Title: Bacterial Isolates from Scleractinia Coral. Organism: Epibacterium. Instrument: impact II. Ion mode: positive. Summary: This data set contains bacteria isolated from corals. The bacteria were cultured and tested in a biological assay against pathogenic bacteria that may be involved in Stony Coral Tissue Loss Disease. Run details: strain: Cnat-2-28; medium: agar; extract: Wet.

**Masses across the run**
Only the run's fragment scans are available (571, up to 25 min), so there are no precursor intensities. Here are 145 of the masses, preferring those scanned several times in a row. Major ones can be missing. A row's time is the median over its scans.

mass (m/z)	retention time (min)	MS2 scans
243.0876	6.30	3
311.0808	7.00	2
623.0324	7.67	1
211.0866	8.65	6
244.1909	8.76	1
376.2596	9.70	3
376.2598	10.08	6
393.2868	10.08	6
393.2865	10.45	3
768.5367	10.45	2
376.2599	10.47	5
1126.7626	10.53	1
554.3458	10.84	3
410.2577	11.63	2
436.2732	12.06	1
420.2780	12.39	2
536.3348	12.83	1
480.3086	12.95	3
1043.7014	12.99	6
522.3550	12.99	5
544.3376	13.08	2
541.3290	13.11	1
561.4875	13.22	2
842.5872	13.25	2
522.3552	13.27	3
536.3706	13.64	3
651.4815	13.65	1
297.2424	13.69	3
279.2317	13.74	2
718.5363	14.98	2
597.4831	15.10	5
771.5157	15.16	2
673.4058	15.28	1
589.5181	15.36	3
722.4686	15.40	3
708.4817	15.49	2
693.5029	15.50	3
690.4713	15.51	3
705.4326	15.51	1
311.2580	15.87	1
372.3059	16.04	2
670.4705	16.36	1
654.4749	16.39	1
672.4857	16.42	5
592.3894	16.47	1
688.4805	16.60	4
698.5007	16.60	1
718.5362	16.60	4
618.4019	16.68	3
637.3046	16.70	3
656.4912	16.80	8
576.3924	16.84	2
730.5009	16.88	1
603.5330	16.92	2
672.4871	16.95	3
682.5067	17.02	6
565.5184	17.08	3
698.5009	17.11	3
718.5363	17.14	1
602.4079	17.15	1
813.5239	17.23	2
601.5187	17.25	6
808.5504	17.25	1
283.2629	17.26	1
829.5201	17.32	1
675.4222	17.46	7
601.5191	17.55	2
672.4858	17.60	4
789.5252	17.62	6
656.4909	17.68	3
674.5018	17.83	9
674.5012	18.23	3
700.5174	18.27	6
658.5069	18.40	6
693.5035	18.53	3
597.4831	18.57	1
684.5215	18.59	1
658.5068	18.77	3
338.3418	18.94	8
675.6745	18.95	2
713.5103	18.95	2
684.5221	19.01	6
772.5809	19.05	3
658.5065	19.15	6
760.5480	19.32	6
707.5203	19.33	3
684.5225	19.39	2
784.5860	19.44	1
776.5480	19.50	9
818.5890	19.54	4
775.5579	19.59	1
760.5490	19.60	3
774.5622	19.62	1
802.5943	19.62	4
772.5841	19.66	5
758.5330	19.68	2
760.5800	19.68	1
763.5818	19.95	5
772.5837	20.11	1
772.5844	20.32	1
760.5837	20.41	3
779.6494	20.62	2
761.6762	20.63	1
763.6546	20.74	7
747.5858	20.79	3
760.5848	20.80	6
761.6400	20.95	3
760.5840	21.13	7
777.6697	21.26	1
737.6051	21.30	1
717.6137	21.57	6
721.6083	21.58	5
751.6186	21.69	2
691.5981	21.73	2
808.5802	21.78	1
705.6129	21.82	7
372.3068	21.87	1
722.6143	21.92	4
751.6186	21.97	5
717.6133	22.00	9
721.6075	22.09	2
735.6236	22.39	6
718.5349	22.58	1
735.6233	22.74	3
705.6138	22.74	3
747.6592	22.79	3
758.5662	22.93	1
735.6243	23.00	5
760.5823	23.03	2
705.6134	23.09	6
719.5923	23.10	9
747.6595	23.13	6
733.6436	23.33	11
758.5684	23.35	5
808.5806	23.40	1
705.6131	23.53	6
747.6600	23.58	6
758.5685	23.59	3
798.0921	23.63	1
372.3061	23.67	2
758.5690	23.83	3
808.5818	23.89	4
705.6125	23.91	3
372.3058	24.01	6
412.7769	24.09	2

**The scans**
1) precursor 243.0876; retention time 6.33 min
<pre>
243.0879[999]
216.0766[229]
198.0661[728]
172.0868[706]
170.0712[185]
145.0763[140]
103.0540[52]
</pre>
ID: [M+H]+, C12H10N4O2, Cc1cc2nc3nc(O)nc(O)c3nc2cc1C, lumichrome [level 2].
Annotated peaks: 243.0879: C12H11N4O2+ (precursor); 216.0766: C11H10N3O2+; 198.0661: C11H8N3O+; 172.0868: C10H10N3+; 170.0712: C10H8N3+; 145.0763: C9H9N2+; 103.0540: C8H7+

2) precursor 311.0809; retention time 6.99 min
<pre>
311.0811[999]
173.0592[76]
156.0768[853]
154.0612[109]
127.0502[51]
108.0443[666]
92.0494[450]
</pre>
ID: [M+H]+, C12H14N4O4S, COc1cc(NS(=O)(=O)c2ccc(N)cc2)nc(OC)n1, Sulfadimethoxine [level 2].
Annotated peaks: 311.0811: C12H15N4O4S+ (precursor); 156.0768: C6H10N3O2+; 154.0612: C6H8N3O2+; 127.0502: C5H7N2O2+; 108.0443: C6H6NO+; 92.0494: C6H6N+

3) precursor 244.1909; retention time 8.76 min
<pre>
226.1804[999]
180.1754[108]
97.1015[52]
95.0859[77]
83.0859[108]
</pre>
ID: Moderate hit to N-Undecanoylglycine, CCCCCCCCCCC(=O)NCC(=O)O; C13H25NO3 as [M+H]+. The formula is firmer than the structure. The spectrum does not place double bonds or branches.
Annotated peaks: 226.1804: C13H24NO2+; 180.1754: C12H22N+; 97.1015: C7H13+; 95.0859: C7H11+; 83.0859: C6H11+

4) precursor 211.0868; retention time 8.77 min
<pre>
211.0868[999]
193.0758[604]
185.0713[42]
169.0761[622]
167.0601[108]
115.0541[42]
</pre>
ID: Likely 1-acetyl beta carboline, CC(=O)c1nccc2c1[nH]c1ccccc12 (C13H10N2O, [M+H]+).
Annotated peaks: 211.0868: C13H11N2O+ (precursor); 193.0758: C13H9N2+; 185.0713: C11H9N2O+; 169.0761: C11H9N2+; 167.0601: C11H7N2+; 115.0541: C9H7+
Chance of each structure for C13H10N2O [M+H]+: 0.74 1-acetyl beta carboline, CC(=O)c1nccc2c1[nH]c1ccccc12; 0.05 1-(3H-benzo[e]benzimidazol-2-yl)ethanone, CC(=O)c1nc2c(ccc3ccccc32)[nH]1; 0.21 not listed

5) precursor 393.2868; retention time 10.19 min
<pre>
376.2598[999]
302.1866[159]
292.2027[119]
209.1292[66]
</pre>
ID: Tentatively CC(C)(C)C(=O)Nc1cc(NC(=O)C(C)(C)C)cc(NC(=O)C(C)(C)C)c1 (C21H33N3O3, [M+NH4]+). Likely class: Benzene and substituted derivatives.
Annotated peaks: 376.2598: C21H34N3O3+; 292.2027: C16H26N3O2+; 209.1292: C11H17N2O2+
Chance of each structure for C21H33N3O3 [M+NH4]+: 0.60 CC(C)(C)C(=O)Nc1cc(NC(=O)C(C)(C)C)cc(NC(=O)C(C)(C)C)c1; 0.40 not listed

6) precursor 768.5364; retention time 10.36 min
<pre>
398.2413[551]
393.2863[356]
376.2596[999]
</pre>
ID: Tentatively CC(C)(C)C(=O)Nc1cc(NC(=O)C(C)(C)C)cc(NC(=O)C(C)(C)C)c1 (C21H33N3O3, [2M+NH4]+). This ion alone may not settle the call.
Annotated peaks: 393.2863: C21H37N4O3+; 376.2596: C21H34N3O3+

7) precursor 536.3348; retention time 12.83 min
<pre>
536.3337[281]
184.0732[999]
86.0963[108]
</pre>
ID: Likely the lipid PC 18:1 (C26H50NO8P, [M+H]+).
Annotated peaks: 536.3337: C26H51NO8P+ (precursor); 184.0732: C5H15NO4P+; 86.0963: C5H12N+

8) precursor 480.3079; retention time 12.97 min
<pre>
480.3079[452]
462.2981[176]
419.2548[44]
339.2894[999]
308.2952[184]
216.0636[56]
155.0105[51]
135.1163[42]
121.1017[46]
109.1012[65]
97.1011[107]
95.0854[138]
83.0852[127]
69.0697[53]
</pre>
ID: Lipid: LPE 18:1 (C23H46NO7P, [M+H]+).
Annotated peaks: 480.3079: C23H47NO7P+ (precursor); 462.2981: C23H45NO6P+; 419.2548: C21H40O6P+; 339.2894: C21H39O3+; 308.2952: C20H38NO+; 216.0636: C5H15NO6P+; 155.0105: C3H8O5P+; 135.1163: C10H15+; 121.1017: C9H13+; 109.1012: C8H13+; 97.1011: C7H13+; 95.0854: C7H11+; 83.0852: C6H11+; 69.0697: C5H9+

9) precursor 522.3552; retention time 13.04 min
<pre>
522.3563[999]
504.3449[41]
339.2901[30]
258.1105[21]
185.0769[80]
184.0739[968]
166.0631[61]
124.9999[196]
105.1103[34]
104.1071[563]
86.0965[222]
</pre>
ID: LPC 18:1, C26H52NO7P, [M+H]+; lysophosphatidylcholine by its class-specific fragments.
Annotated peaks: 522.3563: C26H53NO7P+ (precursor); 504.3449: C26H51NO6P+; 184.0739: C5H15NO4P+; 166.0631: C5H13NO3P+; 124.9999: C2H6O4P+; 104.1071: C5H14NO+; 86.0965: C5H12N+

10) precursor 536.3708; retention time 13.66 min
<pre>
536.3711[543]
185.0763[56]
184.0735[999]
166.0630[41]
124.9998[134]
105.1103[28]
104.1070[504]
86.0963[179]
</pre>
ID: Level 3: LPC 19:1 | C27H54NO7P | [M+H]+.
Annotated peaks: 536.3711: C27H55NO7P+ (precursor); 184.0735: C5H15NO4P+; 166.0630: C5H13NO3P+; 124.9998: C2H6O4P+; 104.1070: C5H14NO+; 86.0963: C5H12N+

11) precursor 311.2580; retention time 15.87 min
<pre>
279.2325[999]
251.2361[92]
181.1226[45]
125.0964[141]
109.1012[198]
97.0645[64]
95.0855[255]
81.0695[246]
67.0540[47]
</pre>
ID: Likely the lipid FA 18:2;O methyl ester (C19H34O3, [M+H]+).
Annotated peaks: 279.2325: C18H31O2+; 251.2361: C17H31O+; 181.1226: C11H17O2+; 125.0964: C8H13O+; 109.1012: C8H13+; 97.0645: C6H9O+; 95.0855: C7H11+; 81.0695: C6H9+; 67.0540: C5H7+

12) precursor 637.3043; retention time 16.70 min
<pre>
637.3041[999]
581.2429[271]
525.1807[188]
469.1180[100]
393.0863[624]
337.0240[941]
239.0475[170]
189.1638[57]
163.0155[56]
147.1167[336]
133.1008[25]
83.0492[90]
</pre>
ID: Tentatively CC(C)(C)c1ccc(OP2(=O)OCC3(CO2)COP(=O)(Oc2ccc(C(C)(C)C)cc2C(C)(C)C)OC3)c(C(C)(C)C)c1 (C33H50O8P2, [M+H]+).
Annotated peaks: 637.3041: C33H51O8P2+ (precursor); 581.2429: C29H43O8P2+; 525.1807: C25H35O8P2+; 469.1180: C21H27O8P2+; 393.0863: C15H23O8P2+; 189.1638: C14H21+; 163.0155: C5H8O4P+; 147.1167: C11H15+; 83.0492: C5H7O+
Chance of each structure for C33H50O8P2 [M+H]+: 0.63 CC(C)(C)c1ccc(OP2(=O)OCC3(CO2)COP(=O)(Oc2ccc(C(C)(C)C)cc2C(C)(C)C)OC3)c(C(C)(C)C)c1; 0.37 not listed

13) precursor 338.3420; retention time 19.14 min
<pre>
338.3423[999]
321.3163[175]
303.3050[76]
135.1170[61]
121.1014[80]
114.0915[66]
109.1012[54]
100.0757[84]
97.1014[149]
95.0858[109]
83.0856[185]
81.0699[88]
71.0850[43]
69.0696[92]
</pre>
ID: Tentative: FA 22:1 amide (C22H43NO, [M+H]+).
Annotated peaks: 338.3423: C22H44NO+ (precursor); 321.3163: C22H41O+; 303.3050: C22H39+; 135.1170: C10H15+; 121.1014: C9H13+; 114.0915: C6H12NO+; 109.1012: C8H13+; 100.0757: C5H10NO+; 97.1014: C7H13+; 95.0858: C7H11+; 83.0856: C6H11+; 81.0699: C6H9+; 71.0850: C5H11+; 69.0696: C5H9+

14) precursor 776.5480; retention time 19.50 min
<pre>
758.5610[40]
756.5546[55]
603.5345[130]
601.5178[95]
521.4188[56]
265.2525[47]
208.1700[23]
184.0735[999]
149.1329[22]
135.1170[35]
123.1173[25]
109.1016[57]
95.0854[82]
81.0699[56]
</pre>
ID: C41H79NO10P+; most likely C41H78NO10P as [M+H]+. No structure assigned.
Annotated peaks: 603.5345: C39H71O4+; 601.5178: C39H69O4+; 521.4188: C32H57O5+; 265.2525: C18H33O+; 184.0735: C5H15NO4P+; 109.1016: C8H13+; 95.0854: C7H11+; 81.0699: C6H9+

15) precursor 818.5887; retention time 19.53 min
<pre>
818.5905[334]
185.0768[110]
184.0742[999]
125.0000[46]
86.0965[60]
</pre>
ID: Likely the lipid PC 36:2;O2 (C44H84NO10P, [M+H]+).
Annotated peaks: 818.5905: C44H85NO10P+ (precursor); 184.0742: C5H15NO4P+; 125.0000: C2H6O4P+; 86.0965: C5H12N+

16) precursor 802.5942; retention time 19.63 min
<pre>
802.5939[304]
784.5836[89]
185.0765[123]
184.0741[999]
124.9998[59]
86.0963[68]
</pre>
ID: Lipid PC 36:2;O (C44H84NO9P, [M+H]+); chains and positions are not fixed.
Annotated peaks: 802.5939: C44H85NO9P+ (precursor); 784.5836: C44H83NO8P+; 184.0741: C5H15NO4P+; 124.9998: C2H6O4P+; 86.0963: C5H12N+

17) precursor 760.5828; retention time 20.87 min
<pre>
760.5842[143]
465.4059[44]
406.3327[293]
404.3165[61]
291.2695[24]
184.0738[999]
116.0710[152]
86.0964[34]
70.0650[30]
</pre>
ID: Lipid: PC 34:1 (C42H82NO8P, [M+H]+).
Annotated peaks: 760.5842: C42H83NO8P+ (precursor); 465.4059: C26H58O4P+; 406.3327: C25H44NO3+; 404.3165: C25H42NO3+; 184.0738: C5H15NO4P+; 116.0710: C5H10NO2+

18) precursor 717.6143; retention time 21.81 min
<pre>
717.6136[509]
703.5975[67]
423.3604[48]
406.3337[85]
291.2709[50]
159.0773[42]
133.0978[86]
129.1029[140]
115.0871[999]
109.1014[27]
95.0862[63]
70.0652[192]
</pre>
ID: C44H81N2O5+; most likely C44H80N2O5 as [M+H]+. No structure assigned.
Annotated peaks: 717.6136: C44H81N2O5+ (precursor); 703.5975: C43H79N2O5+; 423.3604: C25H47N2O3+; 406.3337: C25H44NO3+; 159.0773: C6H11N2O3+; 133.0978: C5H13N2O2+; 129.1029: C6H13N2O+; 115.0871: C5H11N2O+; 95.0862: C7H11+; 70.0652: C4H8N+
Chance of each structure for C44H80N2O5 [M+H]+: 0.45 CCCCCCC=CCC=CCCCCCCCC(=O)OC(C=CCCCCCCCC)CCCCCCCCC(=O)NC(CCCN)C(=O)O; 0.03 CCCCCCC=CCC=CCCCCCCCC(=O)OC(CCCC=CCCCCCCCC)CCCCCC(=O)NC(CCCN)C(=O)O (in silico); 0.52 not listed

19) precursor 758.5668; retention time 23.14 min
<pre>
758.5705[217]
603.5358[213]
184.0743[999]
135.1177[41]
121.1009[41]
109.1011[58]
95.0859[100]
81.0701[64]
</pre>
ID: Fragments are those of a phosphatidylcholine. Mass fits PC 34:2, C42H80NO8P, as [M+H]+.
Annotated peaks: 758.5705: C42H81NO8P+ (precursor); 603.5358: C39H71O4+; 135.1177: C10H15+; 121.1009: C9H13+; 109.1011: C8H13+; 95.0859: C7H11+; 81.0701: C6H9+

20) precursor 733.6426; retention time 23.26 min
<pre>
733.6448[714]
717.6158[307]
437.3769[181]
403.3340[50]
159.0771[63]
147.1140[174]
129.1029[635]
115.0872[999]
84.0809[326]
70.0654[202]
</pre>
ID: C45H85N2O5+; most likely C45H84N2O5 as [M+H]+. No structure assigned. Likely class: Carboxylic acids and derivatives.
Annotated peaks: 733.6448: C45H85N2O5+ (precursor); 717.6158: C44H81N2O5+; 437.3769: C26H49N2O3+; 159.0771: C6H11N2O3+; 147.1140: C6H15N2O2+; 129.1029: C6H13N2O+; 115.0872: C5H11N2O+; 84.0809: C5H10N+; 70.0654: C4H8N+

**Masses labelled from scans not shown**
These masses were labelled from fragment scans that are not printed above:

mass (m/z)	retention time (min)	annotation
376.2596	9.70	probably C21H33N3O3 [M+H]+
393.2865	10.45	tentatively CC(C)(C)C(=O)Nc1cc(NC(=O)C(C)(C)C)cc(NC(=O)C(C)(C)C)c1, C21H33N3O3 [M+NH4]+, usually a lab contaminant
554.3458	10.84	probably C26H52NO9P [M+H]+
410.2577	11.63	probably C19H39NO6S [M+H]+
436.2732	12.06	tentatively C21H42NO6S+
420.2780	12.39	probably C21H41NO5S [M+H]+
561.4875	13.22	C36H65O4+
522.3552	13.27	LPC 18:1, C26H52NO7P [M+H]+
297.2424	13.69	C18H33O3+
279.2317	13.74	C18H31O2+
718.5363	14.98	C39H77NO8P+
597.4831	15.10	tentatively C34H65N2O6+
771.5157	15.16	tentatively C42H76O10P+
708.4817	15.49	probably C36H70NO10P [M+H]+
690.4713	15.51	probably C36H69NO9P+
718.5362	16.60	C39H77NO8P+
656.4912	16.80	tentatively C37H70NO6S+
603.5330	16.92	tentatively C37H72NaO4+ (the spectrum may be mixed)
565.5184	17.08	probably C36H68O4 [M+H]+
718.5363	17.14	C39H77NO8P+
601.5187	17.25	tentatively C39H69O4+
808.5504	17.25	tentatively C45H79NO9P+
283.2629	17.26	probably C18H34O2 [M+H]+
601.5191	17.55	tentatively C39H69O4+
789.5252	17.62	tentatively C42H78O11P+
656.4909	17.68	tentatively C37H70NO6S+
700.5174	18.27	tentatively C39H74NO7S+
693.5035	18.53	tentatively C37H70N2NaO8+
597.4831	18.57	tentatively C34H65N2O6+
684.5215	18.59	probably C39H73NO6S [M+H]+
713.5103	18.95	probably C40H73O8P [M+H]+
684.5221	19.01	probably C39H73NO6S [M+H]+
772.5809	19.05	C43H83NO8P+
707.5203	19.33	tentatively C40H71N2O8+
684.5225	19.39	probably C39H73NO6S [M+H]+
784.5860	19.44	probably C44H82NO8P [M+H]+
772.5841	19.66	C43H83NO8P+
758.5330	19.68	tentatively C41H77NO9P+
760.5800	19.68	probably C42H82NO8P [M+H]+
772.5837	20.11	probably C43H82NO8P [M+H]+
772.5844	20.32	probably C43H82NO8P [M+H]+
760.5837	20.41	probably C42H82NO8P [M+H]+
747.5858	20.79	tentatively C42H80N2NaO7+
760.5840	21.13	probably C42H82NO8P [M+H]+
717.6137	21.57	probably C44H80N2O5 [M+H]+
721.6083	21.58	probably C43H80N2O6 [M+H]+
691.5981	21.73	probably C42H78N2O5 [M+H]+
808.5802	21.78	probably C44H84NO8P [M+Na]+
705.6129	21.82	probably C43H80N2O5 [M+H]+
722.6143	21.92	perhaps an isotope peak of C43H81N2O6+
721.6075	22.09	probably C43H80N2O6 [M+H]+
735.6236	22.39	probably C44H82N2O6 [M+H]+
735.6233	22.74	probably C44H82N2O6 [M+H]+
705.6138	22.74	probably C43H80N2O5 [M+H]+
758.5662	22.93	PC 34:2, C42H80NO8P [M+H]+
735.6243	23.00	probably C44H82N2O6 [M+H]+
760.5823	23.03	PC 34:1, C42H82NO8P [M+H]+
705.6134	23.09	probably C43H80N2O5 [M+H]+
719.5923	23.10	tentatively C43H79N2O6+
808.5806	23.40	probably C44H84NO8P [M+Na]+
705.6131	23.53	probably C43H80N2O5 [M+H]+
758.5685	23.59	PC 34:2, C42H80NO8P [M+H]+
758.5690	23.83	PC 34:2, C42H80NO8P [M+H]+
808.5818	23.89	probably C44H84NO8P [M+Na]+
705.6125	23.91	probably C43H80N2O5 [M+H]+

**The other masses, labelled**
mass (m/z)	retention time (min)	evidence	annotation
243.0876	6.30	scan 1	putatively lumichrome, C12H10N4O2 [M+H]+
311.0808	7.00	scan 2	putatively Sulfadimethoxine, C12H14N4O4S [M+H]+, often an added standard
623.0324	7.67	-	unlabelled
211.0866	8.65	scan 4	likely 1-acetyl beta carboline, C13H10N2O [M+H]+
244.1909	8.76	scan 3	tentatively N-Undecanoylglycine or an isomer, C13H25NO3 [M+H]+
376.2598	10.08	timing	probably [M+H]+ of the molecule that gives 393.2868 (C21H33N3O3), usually a lab contaminant
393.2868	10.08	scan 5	tentatively CC(C)(C)C(=O)Nc1cc(NC(=O)C(C)(C)C)cc(NC(=O)C(C)(C)C)c1, C21H33N3O3 [M+NH4]+, usually a lab contaminant
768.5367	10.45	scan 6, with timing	probably [2M+NH4]+ of the molecule that gives 393.2865 (C21H33N3O3), usually a lab contaminant
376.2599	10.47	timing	probably [M+H]+ of the molecule that gives 393.2865 (C21H33N3O3), usually a lab contaminant
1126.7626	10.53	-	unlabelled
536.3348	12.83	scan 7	likely PC 18:1, C26H50NO8P [M+H]+
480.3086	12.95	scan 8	LPE 18:1, C23H46NO7P [M+H]+
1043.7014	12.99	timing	probably [2M+H]+ of the molecule that gives 522.3550 (LPC 18:1)
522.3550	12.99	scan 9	LPC 18:1, C26H52NO7P [M+H]+
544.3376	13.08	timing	probably [M+Na]+ of the molecule that gives 522.3550 (LPC 18:1)
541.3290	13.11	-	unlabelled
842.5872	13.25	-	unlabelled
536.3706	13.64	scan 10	LPC 19:1, C27H54NO7P [M+H]+
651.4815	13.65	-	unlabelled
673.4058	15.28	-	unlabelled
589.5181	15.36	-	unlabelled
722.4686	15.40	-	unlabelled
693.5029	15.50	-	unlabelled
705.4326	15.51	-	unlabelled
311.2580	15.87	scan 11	likely FA 18:2;O methyl ester, C19H34O3 [M+H]+
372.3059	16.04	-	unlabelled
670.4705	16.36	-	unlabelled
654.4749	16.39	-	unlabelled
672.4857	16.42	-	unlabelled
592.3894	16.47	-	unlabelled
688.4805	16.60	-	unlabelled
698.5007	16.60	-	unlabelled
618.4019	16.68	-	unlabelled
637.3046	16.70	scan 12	tentatively CC(C)(C)c1ccc(OP2(=O)OCC3(CO2)COP(=O)(Oc2ccc(C(C)(C)C)cc2C(C)(C)C)OC3)c(C(C)(C)C)c1, C33H50O8P2 [M+H]+, usually a lab contaminant
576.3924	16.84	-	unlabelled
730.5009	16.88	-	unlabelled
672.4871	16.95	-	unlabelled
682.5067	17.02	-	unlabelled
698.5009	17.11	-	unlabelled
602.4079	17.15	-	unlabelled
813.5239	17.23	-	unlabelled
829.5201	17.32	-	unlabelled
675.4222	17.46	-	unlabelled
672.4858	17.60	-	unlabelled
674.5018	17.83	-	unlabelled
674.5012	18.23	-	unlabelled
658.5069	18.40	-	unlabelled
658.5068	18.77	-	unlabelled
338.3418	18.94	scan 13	tentatively FA 22:1 amide or an isomer, C22H43NO [M+H]+, usually a lab contaminant
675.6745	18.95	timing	probably [2M+H]+ of the molecule that gives 338.3418 (tentatively FA 22:1 amide or an isomer), usually a lab contaminant
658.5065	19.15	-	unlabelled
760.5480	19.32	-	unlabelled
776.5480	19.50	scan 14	probably C41H78NO10P [M+H]+
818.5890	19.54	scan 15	likely PC 36:2;O2, C44H84NO10P [M+H]+
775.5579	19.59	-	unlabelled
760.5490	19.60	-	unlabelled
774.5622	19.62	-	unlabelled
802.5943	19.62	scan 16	PC 36:2;O, C44H84NO9P [M+H]+
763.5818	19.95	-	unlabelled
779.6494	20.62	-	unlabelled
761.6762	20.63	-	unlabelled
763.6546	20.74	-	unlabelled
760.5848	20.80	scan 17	PC 34:1, C42H82NO8P [M+H]+
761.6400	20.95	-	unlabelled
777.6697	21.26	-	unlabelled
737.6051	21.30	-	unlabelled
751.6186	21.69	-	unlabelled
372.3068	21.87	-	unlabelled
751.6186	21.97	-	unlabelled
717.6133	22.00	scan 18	probably C44H80N2O5 [M+H]+
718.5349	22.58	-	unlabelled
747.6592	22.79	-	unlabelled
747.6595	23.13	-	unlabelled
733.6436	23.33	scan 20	probably C45H84N2O5 [M+H]+
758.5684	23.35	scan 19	PC 34:2, C42H80NO8P [M+H]+
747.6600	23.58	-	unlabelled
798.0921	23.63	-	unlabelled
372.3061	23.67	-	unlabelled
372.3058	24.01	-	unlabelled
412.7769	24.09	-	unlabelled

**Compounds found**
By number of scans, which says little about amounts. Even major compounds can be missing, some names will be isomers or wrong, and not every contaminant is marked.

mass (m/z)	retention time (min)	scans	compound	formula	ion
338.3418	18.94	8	tentatively FA 22:1 amide or an isomer, usually a lab contaminant	C22H43NO	[M+H]+
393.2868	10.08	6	tentatively CC(C)(C)C(=O)Nc1cc(NC(=O)C(C)(C)C)cc(NC(=O)C(C)(C)C)c1, usually a lab contaminant	C21H33N3O3	[M+NH4]+
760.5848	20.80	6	PC 34:1	C42H82NO8P	[M+H]+
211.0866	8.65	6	likely 1-acetyl beta carboline	C13H10N2O	[M+H]+
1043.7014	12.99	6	LPC 18:1	C26H52NO7P	probably [2M+H]+
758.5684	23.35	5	PC 34:2	C42H80NO8P	[M+H]+
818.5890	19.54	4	likely PC 36:2;O2	C44H84NO10P	[M+H]+
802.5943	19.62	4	PC 36:2;O	C44H84NO9P	[M+H]+
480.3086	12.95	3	LPE 18:1	C23H46NO7P	[M+H]+
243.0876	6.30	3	putatively lumichrome	C12H10N4O2	[M+H]+
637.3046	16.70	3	tentatively CC(C)(C)c1ccc(OP2(=O)OCC3(CO2)COP(=O)(Oc2ccc(C(C)(C)C)cc2C(C)(C)C)OC3)c(C(C)(C)C)c1, usually a lab contaminant	C33H50O8P2	[M+H]+
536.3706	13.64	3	LPC 19:1	C27H54NO7P	[M+H]+
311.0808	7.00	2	putatively Sulfadimethoxine, often an added standard	C12H14N4O4S	[M+H]+
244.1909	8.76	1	tentatively N-Undecanoylglycine or an isomer	C13H25NO3	[M+H]+
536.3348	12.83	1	likely PC 18:1	C26H50NO8P	[M+H]+
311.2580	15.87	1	likely FA 18:2;O methyl ester	C19H34O3	[M+H]+